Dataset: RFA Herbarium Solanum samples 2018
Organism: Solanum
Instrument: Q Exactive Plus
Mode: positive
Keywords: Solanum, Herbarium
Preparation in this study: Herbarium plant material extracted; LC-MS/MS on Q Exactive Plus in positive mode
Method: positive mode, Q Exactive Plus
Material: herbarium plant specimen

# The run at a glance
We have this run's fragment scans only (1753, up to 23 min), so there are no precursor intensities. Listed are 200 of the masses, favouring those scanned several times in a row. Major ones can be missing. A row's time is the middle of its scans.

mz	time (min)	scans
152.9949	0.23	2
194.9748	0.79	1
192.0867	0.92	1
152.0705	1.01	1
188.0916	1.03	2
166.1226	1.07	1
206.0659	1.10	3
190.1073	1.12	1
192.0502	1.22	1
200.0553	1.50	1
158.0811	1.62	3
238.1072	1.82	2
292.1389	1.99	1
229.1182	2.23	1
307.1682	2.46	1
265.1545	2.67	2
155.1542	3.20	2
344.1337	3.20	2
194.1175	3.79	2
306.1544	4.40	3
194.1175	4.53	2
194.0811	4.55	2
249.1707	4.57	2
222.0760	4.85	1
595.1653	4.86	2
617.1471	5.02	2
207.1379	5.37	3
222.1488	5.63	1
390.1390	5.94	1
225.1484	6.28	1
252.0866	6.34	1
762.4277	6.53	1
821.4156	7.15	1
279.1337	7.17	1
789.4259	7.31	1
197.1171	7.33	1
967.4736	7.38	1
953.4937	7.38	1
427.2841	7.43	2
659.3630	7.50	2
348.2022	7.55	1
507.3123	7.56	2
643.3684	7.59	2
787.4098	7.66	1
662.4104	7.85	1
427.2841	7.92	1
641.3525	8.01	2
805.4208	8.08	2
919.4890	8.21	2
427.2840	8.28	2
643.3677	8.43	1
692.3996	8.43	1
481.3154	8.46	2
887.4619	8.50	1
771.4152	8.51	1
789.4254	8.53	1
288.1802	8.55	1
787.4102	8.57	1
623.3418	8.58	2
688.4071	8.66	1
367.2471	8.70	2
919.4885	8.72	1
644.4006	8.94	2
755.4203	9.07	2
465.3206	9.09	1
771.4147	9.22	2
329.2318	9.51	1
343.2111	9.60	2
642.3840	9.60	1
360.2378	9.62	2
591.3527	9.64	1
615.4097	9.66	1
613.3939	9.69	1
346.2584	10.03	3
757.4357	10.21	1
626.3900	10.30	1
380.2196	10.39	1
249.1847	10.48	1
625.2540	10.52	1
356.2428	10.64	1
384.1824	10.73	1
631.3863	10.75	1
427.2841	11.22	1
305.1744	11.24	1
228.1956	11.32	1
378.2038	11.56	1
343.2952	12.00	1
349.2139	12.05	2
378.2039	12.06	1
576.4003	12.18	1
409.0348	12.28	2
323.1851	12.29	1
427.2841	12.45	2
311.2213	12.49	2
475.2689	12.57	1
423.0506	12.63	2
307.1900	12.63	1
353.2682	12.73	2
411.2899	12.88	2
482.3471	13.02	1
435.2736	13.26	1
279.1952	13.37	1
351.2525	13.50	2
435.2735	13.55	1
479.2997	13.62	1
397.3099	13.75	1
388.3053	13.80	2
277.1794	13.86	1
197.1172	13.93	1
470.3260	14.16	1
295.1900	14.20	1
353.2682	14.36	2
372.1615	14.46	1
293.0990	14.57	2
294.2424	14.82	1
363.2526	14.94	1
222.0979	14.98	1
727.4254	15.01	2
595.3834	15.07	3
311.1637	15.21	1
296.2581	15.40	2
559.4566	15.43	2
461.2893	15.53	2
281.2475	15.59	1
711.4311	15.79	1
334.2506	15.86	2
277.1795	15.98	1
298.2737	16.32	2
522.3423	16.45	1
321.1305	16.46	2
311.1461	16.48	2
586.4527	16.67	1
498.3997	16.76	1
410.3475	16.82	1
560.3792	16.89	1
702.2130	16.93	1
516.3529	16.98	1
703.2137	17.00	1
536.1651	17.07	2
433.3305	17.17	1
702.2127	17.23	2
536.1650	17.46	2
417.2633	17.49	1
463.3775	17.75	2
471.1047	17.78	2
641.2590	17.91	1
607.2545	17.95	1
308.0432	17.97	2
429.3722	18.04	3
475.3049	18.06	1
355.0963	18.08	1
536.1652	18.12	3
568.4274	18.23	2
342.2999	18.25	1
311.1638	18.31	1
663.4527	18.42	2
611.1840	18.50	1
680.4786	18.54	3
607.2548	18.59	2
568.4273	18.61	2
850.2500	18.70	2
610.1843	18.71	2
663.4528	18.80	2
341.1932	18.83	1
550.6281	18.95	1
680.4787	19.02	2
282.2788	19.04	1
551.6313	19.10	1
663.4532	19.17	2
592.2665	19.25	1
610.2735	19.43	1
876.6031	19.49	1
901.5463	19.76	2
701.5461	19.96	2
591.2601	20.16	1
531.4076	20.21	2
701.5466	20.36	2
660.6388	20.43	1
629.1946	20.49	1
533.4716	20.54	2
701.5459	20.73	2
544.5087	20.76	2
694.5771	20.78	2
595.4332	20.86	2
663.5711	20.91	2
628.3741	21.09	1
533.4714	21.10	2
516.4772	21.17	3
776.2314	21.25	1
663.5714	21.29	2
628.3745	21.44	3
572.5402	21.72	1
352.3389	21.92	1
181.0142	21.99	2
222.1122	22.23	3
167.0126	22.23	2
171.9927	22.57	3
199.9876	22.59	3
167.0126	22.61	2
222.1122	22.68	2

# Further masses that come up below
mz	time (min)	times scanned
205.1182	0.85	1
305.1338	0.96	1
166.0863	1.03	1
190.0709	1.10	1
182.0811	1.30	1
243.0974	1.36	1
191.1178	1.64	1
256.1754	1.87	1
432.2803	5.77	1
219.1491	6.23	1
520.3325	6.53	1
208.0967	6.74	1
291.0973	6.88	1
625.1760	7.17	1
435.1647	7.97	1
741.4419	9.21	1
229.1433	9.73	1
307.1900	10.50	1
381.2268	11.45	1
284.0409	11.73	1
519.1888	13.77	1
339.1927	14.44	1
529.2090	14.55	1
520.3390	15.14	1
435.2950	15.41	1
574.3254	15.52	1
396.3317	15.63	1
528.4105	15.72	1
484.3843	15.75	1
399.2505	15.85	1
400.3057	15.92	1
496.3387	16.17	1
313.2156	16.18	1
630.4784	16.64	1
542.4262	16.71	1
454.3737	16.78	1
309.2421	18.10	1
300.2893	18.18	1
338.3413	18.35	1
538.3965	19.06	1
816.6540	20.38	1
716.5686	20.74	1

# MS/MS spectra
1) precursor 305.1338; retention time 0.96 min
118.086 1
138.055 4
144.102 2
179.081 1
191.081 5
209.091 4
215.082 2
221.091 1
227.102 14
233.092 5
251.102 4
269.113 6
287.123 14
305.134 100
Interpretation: [M+H]+ of C12H20N2O7; probably Deoxyfructosazine, OCC(O)C(O)Cc1cnc(C(O)C(O)C(O)CO)cn1 or a near isomer. Estimated probability 0.73. Likely class: Diazines.
Assigned peaks:
  118.086 C5H12NO2+
  138.055 C7H8NO2+
  144.102 C7H14NO2+
  179.081 C9H11N2O2+
  191.081 C10H11N2O2+
  209.091 C10H13N2O3+
  215.082 C12H11N2O2+
  221.091 C11H13N2O3+
  227.102 C10H15N2O4+
  233.092 C12H13N2O3+
  251.102 C12H15N2O4+
  269.113 C12H17N2O5+
  287.123 C12H19N2O6+
  305.134 precursor
Candidates for C12H20N2O7 [M+H]+, with the chance of each:
  Deoxyfructosazine, OCC(O)C(O)Cc1cnc(C(O)C(O)C(O)CO)cn1 11%
  OCC(O)C(O)Cc1cncc(C(O)C(O)C(O)CO)n1 11%
  other 78%

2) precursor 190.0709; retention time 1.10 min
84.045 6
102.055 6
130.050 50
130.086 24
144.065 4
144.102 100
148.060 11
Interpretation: [M+H]+ of C7H11NO5; best candidate, uncertain: N-acetyl-dl-glutamic acid, CC(=O)NC(CCC(=O)O)C(=O)O.

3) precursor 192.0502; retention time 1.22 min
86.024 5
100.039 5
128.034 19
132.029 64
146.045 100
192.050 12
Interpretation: [M+H]+ of C6H9NO6; best candidate, uncertain: 2-(carboxymethylamino)butanedioic acid, O=C(O)CNC(CC(=O)O)C(=O)O. Estimated probability 0.54. Likely class: Carboxylic acids and derivatives.
Assigned peaks:
  86.024 C3H4NO2+
  100.039 C4H6NO2+
  128.034 C5H6NO3+
  132.029 C4H6NO4+
  146.045 C5H8NO4+
  192.050 precursor
Candidates for C6H9NO6 [M+H]+, with the chance of each:
  2-(carboxymethylamino)butanedioic acid, O=C(O)CNC(CC(=O)O)C(=O)O 54%
  other 46%

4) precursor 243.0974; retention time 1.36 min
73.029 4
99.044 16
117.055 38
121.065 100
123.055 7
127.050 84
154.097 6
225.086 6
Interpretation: Tentatively Thymidine, Cc1cn(C2CC(O)C(CO)O2)c(=O)[nH]c1=O or a related isomer (C10H14N2O5, [M+H]+). Estimated probability 0.56. Likely class: Pyrimidine nucleosides.
Assigned peaks:
  73.029 C3H5O2+
  99.044 C5H7O2+
  117.055 C5H9O3+
  121.065 C8H9O+
  123.055 C6H7N2O+
  127.050 C5H7N2O2+
  225.086 C10H13N2O4+
Candidates for C10H14N2O5 [M+H]+, with the chance of each:
  Thymidine, Cc1cn(C2CC(O)C(CO)O2)c(=O)[nH]c1=O 50%
  CC=C1C(=O)NC(=O)N1C1CC(O)C(CO)O1 4%
  other 46%

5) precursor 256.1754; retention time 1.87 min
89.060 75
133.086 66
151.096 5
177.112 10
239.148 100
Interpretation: [M+NH4]+ of C10H22O6; probably pentaethylene glycol, OCCOCCOCCOCCOCCO or a near isomer. Estimated probability 0.75. Likely class: Organooxygen compounds.
Assigned peaks:
  89.060 C4H9O2+
  133.086 C6H13O3+
  151.096 C6H15O4+
  177.112 C8H17O4+
  239.148 C10H23O6+
Candidates for C10H22O6 [M+NH4]+, with the chance of each:
  pentaethylene glycol, OCCOCCOCCOCCOCCO 46%
  other 54%

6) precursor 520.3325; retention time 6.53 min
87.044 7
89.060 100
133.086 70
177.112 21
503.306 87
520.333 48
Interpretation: Tentative: undecaethylene glycol (C22H46O12, [M+NH4]+), C(COCCOCCOCCOCCOCCOCCOCCOCCOCCO)OCCO, or a close isomer. Class: Organooxygen compounds.
Assigned peaks:
  87.044 C4H7O2+
  89.060 C4H9O2+
  133.086 C6H13O3+
  177.112 C8H17O4+
  503.306 C22H47O12+
  520.333 precursor

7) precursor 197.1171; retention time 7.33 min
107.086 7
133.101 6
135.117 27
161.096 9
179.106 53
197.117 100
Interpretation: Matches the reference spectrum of Loliolide. Formula C11H16O3, ion [M+H]+, structure C12(C)CC(O)CC(C)(C)C1=CC(=O)O2. No standard was run, so an isomer is possible. Compound class: Organoheterocyclic compounds / Benzofurans.
Assigned peaks:
  107.086 C8H11+
  133.101 C10H13+
  135.117 C10H15+
  161.096 C11H13O+
  179.106 C11H15O2+
  197.117 precursor

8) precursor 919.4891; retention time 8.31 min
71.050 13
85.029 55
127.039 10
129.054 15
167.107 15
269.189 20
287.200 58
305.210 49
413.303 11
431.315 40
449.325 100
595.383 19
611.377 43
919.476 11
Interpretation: Tentatively CC1CCC2(OC1)OC1CC3C4CC(O)C5(O)CC(OC6OC(CO)C(O)C(OC7OC(CO)C(O)C(O)C7O)C6OC6OC(C)C(O)C(O)C6O)CCC5(C)C4CCC3(C)C1C2C or a related isomer (C45H74O19, [M+H]+). Estimated probability 0.50.
Assigned peaks:
  71.050 C4H7O+
  85.029 C4H5O2+
  127.039 C6H7O3+
  129.054 C6H9O3+
  167.107 C10H15O2+
  269.189 C19H25O+
  287.200 C19H27O2+
  305.210 C19H29O3+
  431.315 C27H43O4+
  449.325 C27H45O5+
  595.383 C33H55O9+
  611.377 C33H55O10+

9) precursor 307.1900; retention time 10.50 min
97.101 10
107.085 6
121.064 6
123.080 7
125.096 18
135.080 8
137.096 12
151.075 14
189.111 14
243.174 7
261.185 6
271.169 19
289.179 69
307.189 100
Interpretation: Tentatively the lipid FA 18:5;O2 (C18H26O4, [M+H]+). Estimated probability 0.56.
Assigned peaks:
  97.101 C7H13+
  107.085 C8H11+
  121.064 C8H9O+
  123.080 C8H11O+
  125.096 C8H13O+
  135.080 C9H11O+
  137.096 C9H13O+
  151.075 C9H11O2+
  189.111 C9H17O4+
  243.174 C17H23O+
  261.185 C17H25O2+
  271.169 C18H23O2+
  289.179 C18H25O3+
  307.189 precursor

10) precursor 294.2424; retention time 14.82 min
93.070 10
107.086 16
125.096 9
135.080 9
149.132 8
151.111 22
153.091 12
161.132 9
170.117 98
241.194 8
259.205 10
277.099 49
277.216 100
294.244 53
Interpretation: Tentatively the lipid FA 18:3;O amide (C18H31NO2, [M+H]+). Estimated probability 0.83.
Assigned peaks:
  93.070 C7H9+
  107.086 C8H11+
  125.096 C8H13O+
  135.080 C9H11O+
  149.132 C11H17+
  151.111 C10H15O+
  153.091 C9H13O2+
  161.132 C12H17+
  170.117 C9H16NO2+
  241.194 C18H25+
  259.205 C18H27O+
  277.216 C18H29O2+
  294.244 precursor

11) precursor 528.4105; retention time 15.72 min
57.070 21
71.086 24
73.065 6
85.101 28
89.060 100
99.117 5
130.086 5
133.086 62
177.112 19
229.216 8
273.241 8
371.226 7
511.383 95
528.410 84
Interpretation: Tentatively CCCCCCCCCCOCCOCCOCCOCCOCCOCCOCCOCCO or a related isomer (C26H54O9, [M+NH4]+). Estimated probability 0.70. Likely class: Organooxygen compounds.
Assigned peaks:
  57.070 C4H9+
  71.086 C5H11+
  73.065 C4H9O+
  85.101 C6H13+
  89.060 C4H9O2+
  99.117 C7H15+
  133.086 C6H13O3+
  177.112 C8H17O4+
  229.216 C14H29O2+
  511.383 C26H55O9+
  528.410 precursor

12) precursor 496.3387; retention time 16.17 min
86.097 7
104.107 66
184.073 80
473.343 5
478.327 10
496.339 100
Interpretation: [M+H]+ of LPC 16:0, C24H50NO7P (rule-based lipid annotation). The spectrum gives chain length, not branching or attachment site.
Assigned peaks:
  86.097 C5H12N+
  104.107 C5H14NO+
  184.073 C5H15NO4P+
  478.327 C24H49NO6P+
  496.339 precursor

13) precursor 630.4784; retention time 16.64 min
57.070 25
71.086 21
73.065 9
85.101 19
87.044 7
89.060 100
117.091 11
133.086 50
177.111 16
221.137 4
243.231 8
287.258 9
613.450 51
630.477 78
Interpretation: Tentatively CCCCCCCCCCCOCCOCCOCCOCCOCCOCCOCCOCCOCCOCCO or a related isomer (C31H64O11, [M+NH4]+). Estimated probability 0.59. Likely class: Organooxygen compounds.
Assigned peaks:
  57.070 C4H9+
  71.086 C5H11+
  73.065 C4H9O+
  85.101 C6H13+
  87.044 C4H7O2+
  89.060 C4H9O2+
  117.091 C6H13O2+
  133.086 C6H13O3+
  177.111 C8H17O4+
  243.231 C15H31O2+
  287.258 C17H35O3+
  613.450 C31H65O11+
  630.477 precursor

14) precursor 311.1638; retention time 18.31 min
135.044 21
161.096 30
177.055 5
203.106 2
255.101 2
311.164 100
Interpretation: [M+H]+, C20H22O3, COc1ccc(C(=O)CC(=O)c2ccc(C(C)(C)C)cc2)cc1, Avobenzone [level 2]. Compound class: Phenylpropanoids and polyketides > Linear 1,3-diarylpropanoids.
Assigned peaks:
  135.044 C8H7O2+ methylenedioxybenzyl or methoxybenzoyl
  161.096 C11H13O+ (piece *C(=O)c1ccc(C(C)(C)C)cc1)
  177.055 C10H9O3+ (piece *C(=O)CC(=O)c1ccc(OC)cc1)
  203.106 C13H15O2+ (piece *C(=O)CC(=O)c1ccc(C(C)(C)C)cc1)
  255.101 C16H15O3+ (piece *c1ccc(C(=O)CC(=O)c2ccc(OC)cc2)cc1)
  311.164 precursor

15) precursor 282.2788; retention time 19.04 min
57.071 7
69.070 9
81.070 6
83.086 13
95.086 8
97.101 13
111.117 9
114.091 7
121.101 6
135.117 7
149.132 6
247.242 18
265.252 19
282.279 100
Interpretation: Tentatively the lipid FA 18:1 amide (C18H35NO, [M+H]+). Estimated probability 0.51.
Assigned peaks:
  57.071 C4H9+
  69.070 C5H9+
  81.070 C6H9+
  83.086 C6H11+
  95.086 C7H11+
  97.101 C7H13+
  111.117 C8H15+
  114.091 C6H12NO+
  121.101 C9H13+
  135.117 C10H15+
  149.132 C11H17+
  247.242 C18H31+
  265.252 C18H33O+
  282.279 precursor

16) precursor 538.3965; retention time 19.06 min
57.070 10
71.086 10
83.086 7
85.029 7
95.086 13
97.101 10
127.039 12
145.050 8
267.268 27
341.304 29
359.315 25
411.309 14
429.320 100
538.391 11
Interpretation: Probably MGMG 18:0, C27H52O9, as [M+NH4]+. Estimated probability 0.81.
Assigned peaks:
  57.070 C4H9+
  71.086 C5H11+
  83.086 C6H11+
  85.029 C4H5O2+
  95.086 C7H11+
  97.101 C7H13+
  127.039 C6H7O3+
  145.050 C6H9O4+
  267.268 C18H35O+
  341.304 C21H41O3+
  359.315 C21H43O4+
  429.320 C24H45O6+
  538.391 precursor

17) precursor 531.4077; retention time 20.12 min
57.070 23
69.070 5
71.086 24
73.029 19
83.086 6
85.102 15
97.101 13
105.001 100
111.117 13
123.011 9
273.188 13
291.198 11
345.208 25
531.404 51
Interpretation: Level 3: C30H58O5S | [M+H]+ | CCCCCCCCCCCCOC(=O)CCSCCC(=O)OCCCCCCC(O)CCCCC or isomer Chain isomers are possible.
Assigned peaks:
  71.086 C5H11+
  73.029 C3H5O2+
  83.086 C6H11+
  85.102 C6H13+
  97.101 C7H13+
  105.001 C3H5O2S+
  111.117 C8H15+
  123.011 C3H7O3S+
  273.188 C15H29O2S+
  291.198 C15H31O3S+
  345.208 C18H33O4S+
  531.404 precursor

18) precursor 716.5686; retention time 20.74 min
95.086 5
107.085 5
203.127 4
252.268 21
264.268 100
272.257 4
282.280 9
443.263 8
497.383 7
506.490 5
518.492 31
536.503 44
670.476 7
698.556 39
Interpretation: [M+H]+ of C40H77NO9. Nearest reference: HexCer 34:1;O3; the fit is partial.
Assigned peaks:
  252.268 C17H34N+
  264.268 C18H34N+
  272.257 C16H34NO2+
  282.280 C18H36NO+
  518.492 C34H64NO2+
  536.503 C34H66NO3+
  698.556 C40H76NO8+

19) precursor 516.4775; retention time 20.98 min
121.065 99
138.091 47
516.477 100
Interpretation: [M+H]+ of C34H61NO2; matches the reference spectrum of CCCCCCCCCCCCCCCCCCCCCCCCCC(=O)NCCc1ccc(O)cc1. Branching and double-bond position are not determined by this spectrum. Belongs to Benzenoids / Phenols.
Assigned peaks:
  121.065 C8H9O+
  138.091 C8H12NO+
  516.477 precursor

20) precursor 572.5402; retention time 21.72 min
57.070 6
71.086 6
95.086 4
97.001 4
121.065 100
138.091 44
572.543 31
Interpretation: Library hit: N-[2-(4-hydroxyphenyl)ethyl]triacontanamide; C38H69NO2; [M+H]+; CCCCCCCCCCCCCCCCCCCCCCCCCCCCCC(=O)NCCc1ccc(O)cc1. Chain, branch and double-bond positions are not determined.
Assigned peaks:
  57.070 C4H9+
  71.086 C5H11+
  95.086 C7H11+
  121.065 C8H9O+
  138.091 C8H12NO+
  572.543 precursor

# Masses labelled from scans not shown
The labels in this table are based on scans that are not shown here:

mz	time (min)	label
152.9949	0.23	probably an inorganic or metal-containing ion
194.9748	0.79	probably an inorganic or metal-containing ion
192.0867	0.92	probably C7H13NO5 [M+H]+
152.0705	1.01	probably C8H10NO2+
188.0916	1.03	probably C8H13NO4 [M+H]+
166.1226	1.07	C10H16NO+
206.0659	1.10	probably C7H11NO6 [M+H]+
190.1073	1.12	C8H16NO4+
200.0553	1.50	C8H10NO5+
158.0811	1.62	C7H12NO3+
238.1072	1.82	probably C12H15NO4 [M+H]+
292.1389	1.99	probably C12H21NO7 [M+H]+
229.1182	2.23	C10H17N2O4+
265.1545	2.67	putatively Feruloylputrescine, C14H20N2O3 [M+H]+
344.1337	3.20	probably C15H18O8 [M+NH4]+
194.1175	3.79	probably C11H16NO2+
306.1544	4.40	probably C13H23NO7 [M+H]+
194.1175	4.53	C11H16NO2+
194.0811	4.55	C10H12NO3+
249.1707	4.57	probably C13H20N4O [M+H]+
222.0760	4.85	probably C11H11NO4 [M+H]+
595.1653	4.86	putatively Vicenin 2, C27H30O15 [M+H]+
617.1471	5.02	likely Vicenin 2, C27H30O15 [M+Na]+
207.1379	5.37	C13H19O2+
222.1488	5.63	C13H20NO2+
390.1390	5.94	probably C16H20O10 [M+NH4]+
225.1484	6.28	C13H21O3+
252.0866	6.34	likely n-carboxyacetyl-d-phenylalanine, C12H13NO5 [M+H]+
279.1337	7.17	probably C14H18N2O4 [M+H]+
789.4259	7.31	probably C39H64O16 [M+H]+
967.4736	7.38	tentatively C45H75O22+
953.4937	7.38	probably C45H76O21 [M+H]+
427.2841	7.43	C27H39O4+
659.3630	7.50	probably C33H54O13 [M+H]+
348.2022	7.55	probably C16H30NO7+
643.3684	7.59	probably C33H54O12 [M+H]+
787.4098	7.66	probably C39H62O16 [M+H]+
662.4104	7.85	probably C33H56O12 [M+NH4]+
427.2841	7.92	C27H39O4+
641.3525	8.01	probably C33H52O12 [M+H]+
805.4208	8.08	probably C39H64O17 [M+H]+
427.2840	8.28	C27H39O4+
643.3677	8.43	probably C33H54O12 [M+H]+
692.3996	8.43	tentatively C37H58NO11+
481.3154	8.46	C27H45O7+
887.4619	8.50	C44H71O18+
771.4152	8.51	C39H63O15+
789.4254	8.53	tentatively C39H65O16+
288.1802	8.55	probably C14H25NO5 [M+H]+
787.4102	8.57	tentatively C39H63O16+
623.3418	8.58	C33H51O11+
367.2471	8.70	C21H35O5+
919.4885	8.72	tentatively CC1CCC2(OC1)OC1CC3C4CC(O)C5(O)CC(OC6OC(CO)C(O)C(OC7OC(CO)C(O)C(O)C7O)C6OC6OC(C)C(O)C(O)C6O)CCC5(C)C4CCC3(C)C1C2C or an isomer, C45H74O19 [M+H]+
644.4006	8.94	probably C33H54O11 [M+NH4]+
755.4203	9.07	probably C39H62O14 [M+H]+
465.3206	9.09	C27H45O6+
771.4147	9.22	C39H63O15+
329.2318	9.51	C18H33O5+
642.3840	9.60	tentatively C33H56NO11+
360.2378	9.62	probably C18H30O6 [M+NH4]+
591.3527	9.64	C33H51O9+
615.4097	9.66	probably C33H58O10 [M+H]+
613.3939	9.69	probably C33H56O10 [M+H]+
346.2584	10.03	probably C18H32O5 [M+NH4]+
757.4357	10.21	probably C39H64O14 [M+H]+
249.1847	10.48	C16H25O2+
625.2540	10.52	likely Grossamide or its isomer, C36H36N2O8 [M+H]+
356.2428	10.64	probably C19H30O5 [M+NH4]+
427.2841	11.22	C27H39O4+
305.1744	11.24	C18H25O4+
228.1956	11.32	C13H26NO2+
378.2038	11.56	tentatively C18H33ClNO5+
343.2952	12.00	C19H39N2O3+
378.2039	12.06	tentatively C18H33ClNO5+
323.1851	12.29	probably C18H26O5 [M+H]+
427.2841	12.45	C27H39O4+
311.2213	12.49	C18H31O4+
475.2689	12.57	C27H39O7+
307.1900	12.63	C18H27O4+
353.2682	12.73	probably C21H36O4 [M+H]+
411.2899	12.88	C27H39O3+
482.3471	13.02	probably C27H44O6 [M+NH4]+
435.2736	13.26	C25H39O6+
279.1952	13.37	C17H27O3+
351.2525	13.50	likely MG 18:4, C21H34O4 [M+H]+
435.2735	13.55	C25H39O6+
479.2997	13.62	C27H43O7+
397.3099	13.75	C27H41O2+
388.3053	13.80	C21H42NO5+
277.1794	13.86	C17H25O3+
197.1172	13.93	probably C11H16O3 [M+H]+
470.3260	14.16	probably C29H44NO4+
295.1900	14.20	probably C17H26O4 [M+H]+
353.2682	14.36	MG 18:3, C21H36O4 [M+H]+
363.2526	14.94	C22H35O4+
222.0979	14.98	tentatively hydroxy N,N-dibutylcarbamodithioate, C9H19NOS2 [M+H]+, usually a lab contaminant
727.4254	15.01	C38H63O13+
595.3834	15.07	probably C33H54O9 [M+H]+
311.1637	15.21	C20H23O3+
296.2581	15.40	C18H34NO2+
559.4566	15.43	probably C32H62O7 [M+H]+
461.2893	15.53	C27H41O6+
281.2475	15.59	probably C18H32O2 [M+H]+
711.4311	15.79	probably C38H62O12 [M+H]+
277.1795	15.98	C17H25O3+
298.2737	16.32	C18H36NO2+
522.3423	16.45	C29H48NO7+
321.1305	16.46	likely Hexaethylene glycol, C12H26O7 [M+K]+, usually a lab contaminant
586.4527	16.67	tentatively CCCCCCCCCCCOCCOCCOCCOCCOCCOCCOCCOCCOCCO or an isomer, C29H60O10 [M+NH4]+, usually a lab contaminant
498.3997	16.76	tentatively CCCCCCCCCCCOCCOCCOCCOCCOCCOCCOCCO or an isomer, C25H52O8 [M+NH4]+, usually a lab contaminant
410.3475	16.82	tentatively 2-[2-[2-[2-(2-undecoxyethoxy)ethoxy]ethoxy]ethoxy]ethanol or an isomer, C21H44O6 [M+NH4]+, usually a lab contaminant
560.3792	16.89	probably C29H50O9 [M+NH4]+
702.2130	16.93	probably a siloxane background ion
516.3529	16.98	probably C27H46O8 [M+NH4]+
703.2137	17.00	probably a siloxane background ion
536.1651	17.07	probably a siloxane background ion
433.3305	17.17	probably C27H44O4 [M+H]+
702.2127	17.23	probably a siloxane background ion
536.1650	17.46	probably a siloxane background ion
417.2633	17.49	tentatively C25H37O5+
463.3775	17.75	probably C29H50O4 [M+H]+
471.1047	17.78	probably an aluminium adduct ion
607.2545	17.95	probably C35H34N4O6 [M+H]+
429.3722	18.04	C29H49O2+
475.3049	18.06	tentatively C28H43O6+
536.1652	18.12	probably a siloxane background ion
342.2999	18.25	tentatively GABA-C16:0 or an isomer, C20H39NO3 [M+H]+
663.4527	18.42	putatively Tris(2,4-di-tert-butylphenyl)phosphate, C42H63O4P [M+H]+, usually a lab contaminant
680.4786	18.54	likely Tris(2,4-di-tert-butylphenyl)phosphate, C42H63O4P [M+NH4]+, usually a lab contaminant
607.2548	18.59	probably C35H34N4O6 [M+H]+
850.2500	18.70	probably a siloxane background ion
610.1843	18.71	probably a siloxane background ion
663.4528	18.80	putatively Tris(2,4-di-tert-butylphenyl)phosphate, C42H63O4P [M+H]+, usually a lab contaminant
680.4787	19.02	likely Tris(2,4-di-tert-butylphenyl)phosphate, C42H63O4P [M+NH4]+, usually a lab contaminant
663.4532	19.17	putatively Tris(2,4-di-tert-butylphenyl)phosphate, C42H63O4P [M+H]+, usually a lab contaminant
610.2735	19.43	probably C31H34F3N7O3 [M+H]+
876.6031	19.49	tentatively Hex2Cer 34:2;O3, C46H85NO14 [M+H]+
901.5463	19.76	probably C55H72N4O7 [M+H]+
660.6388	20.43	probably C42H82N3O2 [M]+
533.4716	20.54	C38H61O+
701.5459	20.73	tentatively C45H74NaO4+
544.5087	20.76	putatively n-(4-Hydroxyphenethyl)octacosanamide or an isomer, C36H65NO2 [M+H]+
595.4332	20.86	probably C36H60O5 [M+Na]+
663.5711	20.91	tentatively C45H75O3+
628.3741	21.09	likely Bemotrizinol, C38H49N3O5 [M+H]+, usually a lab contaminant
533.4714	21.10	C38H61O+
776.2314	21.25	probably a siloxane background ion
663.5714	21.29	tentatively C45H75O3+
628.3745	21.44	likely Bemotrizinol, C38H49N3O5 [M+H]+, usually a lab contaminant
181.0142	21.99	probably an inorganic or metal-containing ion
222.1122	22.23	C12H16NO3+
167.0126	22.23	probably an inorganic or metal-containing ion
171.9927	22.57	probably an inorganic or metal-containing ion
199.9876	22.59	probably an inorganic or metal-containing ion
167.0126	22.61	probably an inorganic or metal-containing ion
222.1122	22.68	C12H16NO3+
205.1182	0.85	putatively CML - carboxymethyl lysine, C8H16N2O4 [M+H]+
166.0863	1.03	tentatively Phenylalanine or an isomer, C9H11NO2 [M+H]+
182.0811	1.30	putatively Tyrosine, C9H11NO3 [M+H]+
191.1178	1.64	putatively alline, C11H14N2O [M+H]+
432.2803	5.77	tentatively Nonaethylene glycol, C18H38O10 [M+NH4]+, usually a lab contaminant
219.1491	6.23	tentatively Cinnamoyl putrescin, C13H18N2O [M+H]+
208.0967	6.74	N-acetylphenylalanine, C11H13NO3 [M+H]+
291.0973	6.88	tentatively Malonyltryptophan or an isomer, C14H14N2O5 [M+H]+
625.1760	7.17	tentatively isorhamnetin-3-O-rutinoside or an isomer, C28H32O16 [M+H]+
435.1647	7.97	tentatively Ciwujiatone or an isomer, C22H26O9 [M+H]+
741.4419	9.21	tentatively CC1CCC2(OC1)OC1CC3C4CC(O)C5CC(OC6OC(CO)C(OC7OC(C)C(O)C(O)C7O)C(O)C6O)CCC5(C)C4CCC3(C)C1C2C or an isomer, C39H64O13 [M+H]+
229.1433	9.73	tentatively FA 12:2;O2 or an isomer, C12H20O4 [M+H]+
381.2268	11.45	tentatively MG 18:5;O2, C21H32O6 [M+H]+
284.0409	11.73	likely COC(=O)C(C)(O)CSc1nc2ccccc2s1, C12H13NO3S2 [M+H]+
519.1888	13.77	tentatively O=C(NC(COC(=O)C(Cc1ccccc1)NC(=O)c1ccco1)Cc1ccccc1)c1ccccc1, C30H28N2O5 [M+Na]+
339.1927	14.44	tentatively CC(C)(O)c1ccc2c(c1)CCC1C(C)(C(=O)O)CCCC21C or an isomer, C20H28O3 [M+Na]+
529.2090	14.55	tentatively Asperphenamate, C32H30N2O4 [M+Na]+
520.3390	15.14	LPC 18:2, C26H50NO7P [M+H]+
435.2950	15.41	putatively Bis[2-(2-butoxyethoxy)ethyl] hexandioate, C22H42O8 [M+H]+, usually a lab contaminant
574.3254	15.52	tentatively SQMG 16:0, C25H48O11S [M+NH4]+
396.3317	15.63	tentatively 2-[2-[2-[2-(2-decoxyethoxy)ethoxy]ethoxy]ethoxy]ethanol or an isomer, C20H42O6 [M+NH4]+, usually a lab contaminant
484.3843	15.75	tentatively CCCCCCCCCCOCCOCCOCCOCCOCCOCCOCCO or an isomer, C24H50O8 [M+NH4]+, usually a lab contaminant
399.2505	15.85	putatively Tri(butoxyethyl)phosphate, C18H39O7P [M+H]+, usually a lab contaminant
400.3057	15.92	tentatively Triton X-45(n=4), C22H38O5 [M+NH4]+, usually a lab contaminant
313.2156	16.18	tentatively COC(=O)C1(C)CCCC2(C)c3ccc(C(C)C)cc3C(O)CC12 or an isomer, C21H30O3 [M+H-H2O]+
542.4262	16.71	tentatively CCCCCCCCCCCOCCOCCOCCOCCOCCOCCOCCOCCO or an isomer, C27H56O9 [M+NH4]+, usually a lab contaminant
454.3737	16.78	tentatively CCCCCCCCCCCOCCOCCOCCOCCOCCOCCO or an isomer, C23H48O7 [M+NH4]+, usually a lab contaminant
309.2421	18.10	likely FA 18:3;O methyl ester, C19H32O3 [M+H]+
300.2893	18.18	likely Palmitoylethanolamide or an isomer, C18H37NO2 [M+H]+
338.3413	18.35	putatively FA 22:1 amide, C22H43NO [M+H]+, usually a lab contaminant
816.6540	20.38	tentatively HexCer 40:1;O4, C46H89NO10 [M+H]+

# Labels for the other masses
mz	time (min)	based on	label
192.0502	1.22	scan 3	tentatively 2-(carboxymethylamino)butanedioic acid, C6H9NO6 [M+H]+
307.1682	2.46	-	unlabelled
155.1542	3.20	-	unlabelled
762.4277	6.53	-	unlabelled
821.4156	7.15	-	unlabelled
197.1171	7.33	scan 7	putatively Loliolide, C11H16O3 [M+H]+
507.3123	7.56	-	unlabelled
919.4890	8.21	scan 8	tentatively CC1CCC2(OC1)OC1CC3C4CC(O)C5(O)CC(OC6OC(CO)C(O)C(OC7OC(CO)C(O)C(O)C7O)C6OC6OC(C)C(O)C(O)C6O)CCC5(C)C4CCC3(C)C1C2C or an isomer, C45H74O19 [M+H]+
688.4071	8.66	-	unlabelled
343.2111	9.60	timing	probably [M+H]+ of the molecule that gives 360.2378 (C18H30O6)
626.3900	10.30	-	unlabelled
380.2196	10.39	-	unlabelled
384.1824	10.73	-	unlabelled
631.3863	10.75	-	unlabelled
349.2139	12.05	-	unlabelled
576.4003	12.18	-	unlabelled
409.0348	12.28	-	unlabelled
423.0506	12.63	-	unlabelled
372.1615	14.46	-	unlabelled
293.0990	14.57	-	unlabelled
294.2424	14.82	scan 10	tentatively FA 18:3;O amide, C18H31NO2 [M+H]+
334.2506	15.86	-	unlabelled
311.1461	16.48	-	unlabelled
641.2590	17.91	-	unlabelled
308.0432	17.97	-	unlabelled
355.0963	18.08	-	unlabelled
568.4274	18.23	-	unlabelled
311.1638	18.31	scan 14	putatively Avobenzone, C20H22O3 [M+H]+
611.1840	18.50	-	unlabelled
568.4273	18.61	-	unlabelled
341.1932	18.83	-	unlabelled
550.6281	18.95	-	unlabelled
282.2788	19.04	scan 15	tentatively FA 18:1 amide, C18H35NO [M+H]+, usually a lab contaminant
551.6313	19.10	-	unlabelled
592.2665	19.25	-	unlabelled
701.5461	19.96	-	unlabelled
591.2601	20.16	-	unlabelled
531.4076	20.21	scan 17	tentatively CCCCCCCCCCCCOC(=O)CCSCCC(=O)OCCCCCCC(O)CCCCC or an isomer, C30H58O5S [M+H]+, usually a lab contaminant
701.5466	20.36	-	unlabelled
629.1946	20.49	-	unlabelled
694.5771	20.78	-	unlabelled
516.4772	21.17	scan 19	putatively CCCCCCCCCCCCCCCCCCCCCCCCCC(=O)NCCc1ccc(O)cc1 or an isomer, C34H61NO2 [M+H]+
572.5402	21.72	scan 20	putatively N-[2-(4-hydroxyphenyl)ethyl]triacontanamide or an isomer, C38H69NO2 [M+H]+
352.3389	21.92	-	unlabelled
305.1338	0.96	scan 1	likely Deoxyfructosazine or an isomer, C12H20N2O7 [M+H]+
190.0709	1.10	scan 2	tentatively N-acetyl-dl-glutamic acid, C7H11NO5 [M+H]+
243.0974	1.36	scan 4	tentatively Thymidine or an isomer, C10H14N2O5 [M+H]+
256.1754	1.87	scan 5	likely pentaethylene glycol or an isomer, C10H22O6 [M+NH4]+, usually a lab contaminant
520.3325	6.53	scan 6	tentatively undecaethylene glycol or an isomer, C22H46O12 [M+NH4]+, usually a lab contaminant
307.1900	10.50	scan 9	tentatively FA 18:5;O2, C18H26O4 [M+H]+
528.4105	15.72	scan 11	tentatively CCCCCCCCCCOCCOCCOCCOCCOCCOCCOCCOCCO or an isomer, C26H54O9 [M+NH4]+, usually a lab contaminant
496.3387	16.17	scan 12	LPC 16:0, C24H50NO7P [M+H]+
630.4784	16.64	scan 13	tentatively CCCCCCCCCCCOCCOCCOCCOCCOCCOCCOCCOCCOCCOCCO or an isomer, C31H64O11 [M+NH4]+, usually a lab contaminant
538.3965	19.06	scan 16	likely MGMG 18:0, C27H52O9 [M+NH4]+
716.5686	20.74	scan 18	tentatively HexCer 34:1;O3 or an isomer, C40H77NO9 [M+H]+

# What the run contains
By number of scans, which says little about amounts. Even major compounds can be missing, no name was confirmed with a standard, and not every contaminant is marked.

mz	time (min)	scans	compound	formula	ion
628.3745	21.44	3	likely Bemotrizinol, usually a lab contaminant	C38H49N3O5	[M+H]+
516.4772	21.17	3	putatively CCCCCCCCCCCCCCCCCCCCCCCCCC(=O)NCCc1ccc(O)cc1 or an isomer	C34H61NO2	[M+H]+
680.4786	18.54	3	likely Tris(2,4-di-tert-butylphenyl)phosphate, usually a lab contaminant	C42H63O4P	[M+NH4]+
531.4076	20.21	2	tentatively CCCCCCCCCCCCOC(=O)CCSCCC(=O)OCCCCCCC(O)CCCCC or an isomer, usually a lab contaminant	C30H58O5S	[M+H]+
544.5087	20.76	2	putatively n-(4-Hydroxyphenethyl)octacosanamide or an isomer	C36H65NO2	[M+H]+
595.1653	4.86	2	putatively Vicenin 2	C27H30O15	[M+H]+
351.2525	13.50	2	likely MG 18:4	C21H34O4	[M+H]+
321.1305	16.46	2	likely Hexaethylene glycol, usually a lab contaminant	C12H26O7	[M+K]+
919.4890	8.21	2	tentatively CC1CCC2(OC1)OC1CC3C4CC(O)C5(O)CC(OC6OC(CO)C(O)C(OC7OC(CO)C(O)C(O)C7O)C6OC6OC(C)C(O)C(O)C6O)CCC5(C)C4CCC3(C)C1C2C or an isomer	C45H74O19	[M+H]+
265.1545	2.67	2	putatively Feruloylputrescine	C14H20N2O3	[M+H]+
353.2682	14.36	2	MG 18:3	C21H36O4	[M+H]+
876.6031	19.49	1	tentatively Hex2Cer 34:2;O3	C46H85NO14	[M+H]+
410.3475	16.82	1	tentatively 2-[2-[2-[2-(2-undecoxyethoxy)ethoxy]ethoxy]ethoxy]ethanol or an isomer, usually a lab contaminant	C21H44O6	[M+NH4]+
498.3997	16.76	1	tentatively CCCCCCCCCCCOCCOCCOCCOCCOCCOCCOCCO or an isomer, usually a lab contaminant	C25H52O8	[M+NH4]+
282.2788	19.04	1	tentatively FA 18:1 amide, usually a lab contaminant	C18H35NO	[M+H]+
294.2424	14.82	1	tentatively FA 18:3;O amide	C18H31NO2	[M+H]+
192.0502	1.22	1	tentatively 2-(carboxymethylamino)butanedioic acid	C6H9NO6	[M+H]+
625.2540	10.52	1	likely Grossamide or its isomer	C36H36N2O8	[M+H]+
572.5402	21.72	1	putatively N-[2-(4-hydroxyphenyl)ethyl]triacontanamide or an isomer	C38H69NO2	[M+H]+
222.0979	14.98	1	tentatively hydroxy N,N-dibutylcarbamodithioate, usually a lab contaminant	C9H19NOS2	[M+H]+
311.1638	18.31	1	putatively Avobenzone	C20H22O3	[M+H]+
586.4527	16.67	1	tentatively CCCCCCCCCCCOCCOCCOCCOCCOCCOCCOCCOCCOCCO or an isomer, usually a lab contaminant	C29H60O10	[M+NH4]+
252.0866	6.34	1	likely n-carboxyacetyl-d-phenylalanine	C12H13NO5	[M+H]+
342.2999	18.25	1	tentatively GABA-C16:0 or an isomer	C20H39NO3	[M+H]+
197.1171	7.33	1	putatively Loliolide	C11H16O3	[M+H]+
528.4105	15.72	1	tentatively CCCCCCCCCCOCCOCCOCCOCCOCCOCCOCCOCCO or an isomer, usually a lab contaminant	C26H54O9	[M+NH4]+
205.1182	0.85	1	putatively CML - carboxymethyl lysine	C8H16N2O4	[M+H]+
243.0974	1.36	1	tentatively Thymidine or an isomer	C10H14N2O5	[M+H]+
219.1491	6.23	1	tentatively Cinnamoyl putrescin	C13H18N2O	[M+H]+
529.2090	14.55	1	tentatively Asperphenamate	C32H30N2O4	[M+Na]+
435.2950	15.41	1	putatively Bis[2-(2-butoxyethoxy)ethyl] hexandioate, usually a lab contaminant	C22H42O8	[M+H]+
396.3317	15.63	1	tentatively 2-[2-[2-[2-(2-decoxyethoxy)ethoxy]ethoxy]ethoxy]ethanol or an isomer, usually a lab contaminant	C20H42O6	[M+NH4]+
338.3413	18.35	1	putatively FA 22:1 amide, usually a lab contaminant	C22H43NO	[M+H]+
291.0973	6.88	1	tentatively Malonyltryptophan or an isomer	C14H14N2O5	[M+H]+
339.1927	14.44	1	tentatively CC(C)(O)c1ccc2c(c1)CCC1C(C)(C(=O)O)CCCC21C or an isomer	C20H28O3	[M+Na]+
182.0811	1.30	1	putatively Tyrosine	C9H11NO3	[M+H]+
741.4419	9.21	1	tentatively CC1CCC2(OC1)OC1CC3C4CC(O)C5CC(OC6OC(CO)C(OC7OC(C)C(O)C(O)C7O)C(O)C6O)CCC5(C)C4CCC3(C)C1C2C or an isomer	C39H64O13	[M+H]+
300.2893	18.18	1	likely Palmitoylethanolamide or an isomer	C18H37NO2	[M+H]+
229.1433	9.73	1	tentatively FA 12:2;O2 or an isomer	C12H20O4	[M+H]+
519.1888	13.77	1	tentatively O=C(NC(COC(=O)C(Cc1ccccc1)NC(=O)c1ccco1)Cc1ccccc1)c1ccccc1	C30H28N2O5	[M+Na]+
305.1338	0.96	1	likely Deoxyfructosazine or an isomer	C12H20N2O7	[M+H]+
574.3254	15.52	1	tentatively SQMG 16:0	C25H48O11S	[M+NH4]+
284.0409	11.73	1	likely COC(=O)C(C)(O)CSc1nc2ccccc2s1	C12H13NO3S2	[M+H]+
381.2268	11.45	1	tentatively MG 18:5;O2	C21H32O6	[M+H]+
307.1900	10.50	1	tentatively FA 18:5;O2	C18H26O4	[M+H]+
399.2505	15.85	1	putatively Tri(butoxyethyl)phosphate, usually a lab contaminant	C18H39O7P	[M+H]+
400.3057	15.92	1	tentatively Triton X-45(n=4), usually a lab contaminant	C22H38O5	[M+NH4]+
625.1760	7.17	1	tentatively isorhamnetin-3-O-rutinoside or an isomer	C28H32O16	[M+H]+
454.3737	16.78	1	tentatively CCCCCCCCCCCOCCOCCOCCOCCOCCOCCO or an isomer, usually a lab contaminant	C23H48O7	[M+NH4]+
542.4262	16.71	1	tentatively CCCCCCCCCCCOCCOCCOCCOCCOCCOCCOCCOCCO or an isomer, usually a lab contaminant	C27H56O9	[M+NH4]+
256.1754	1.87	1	likely pentaethylene glycol or an isomer, usually a lab contaminant	C10H22O6	[M+NH4]+
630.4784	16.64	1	tentatively CCCCCCCCCCCOCCOCCOCCOCCOCCOCCOCCOCCOCCOCCO or an isomer, usually a lab contaminant	C31H64O11	[M+NH4]+
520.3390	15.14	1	LPC 18:2	C26H50NO7P	[M+H]+
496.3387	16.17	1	LPC 16:0	C24H50NO7P	[M+H]+
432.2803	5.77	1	tentatively Nonaethylene glycol, usually a lab contaminant	C18H38O10	[M+NH4]+
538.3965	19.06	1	likely MGMG 18:0	C27H52O9	[M+NH4]+
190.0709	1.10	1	tentatively N-acetyl-dl-glutamic acid	C7H11NO5	[M+H]+
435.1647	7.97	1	tentatively Ciwujiatone or an isomer	C22H26O9	[M+H]+
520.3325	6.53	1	tentatively undecaethylene glycol or an isomer, usually a lab contaminant	C22H46O12	[M+NH4]+
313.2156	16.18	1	tentatively COC(=O)C1(C)CCCC2(C)c3ccc(C(C)C)cc3C(O)CC12 or an isomer	C21H30O3	[M+H-H2O]+
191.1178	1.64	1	putatively alline	C11H14N2O	[M+H]+
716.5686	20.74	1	tentatively HexCer 34:1;O3 or an isomer	C40H77NO9	[M+H]+
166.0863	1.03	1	tentatively Phenylalanine or an isomer	C9H11NO2	[M+H]+
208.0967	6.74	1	N-acetylphenylalanine	C11H13NO3	[M+H]+
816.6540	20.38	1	tentatively HexCer 40:1;O4	C46H89NO10	[M+H]+
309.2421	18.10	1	likely FA 18:3;O methyl ester	C19H32O3	[M+H]+
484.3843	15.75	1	tentatively CCCCCCCCCCOCCOCCOCCOCCOCCOCCOCCO or an isomer, usually a lab contaminant	C24H50O8	[M+NH4]+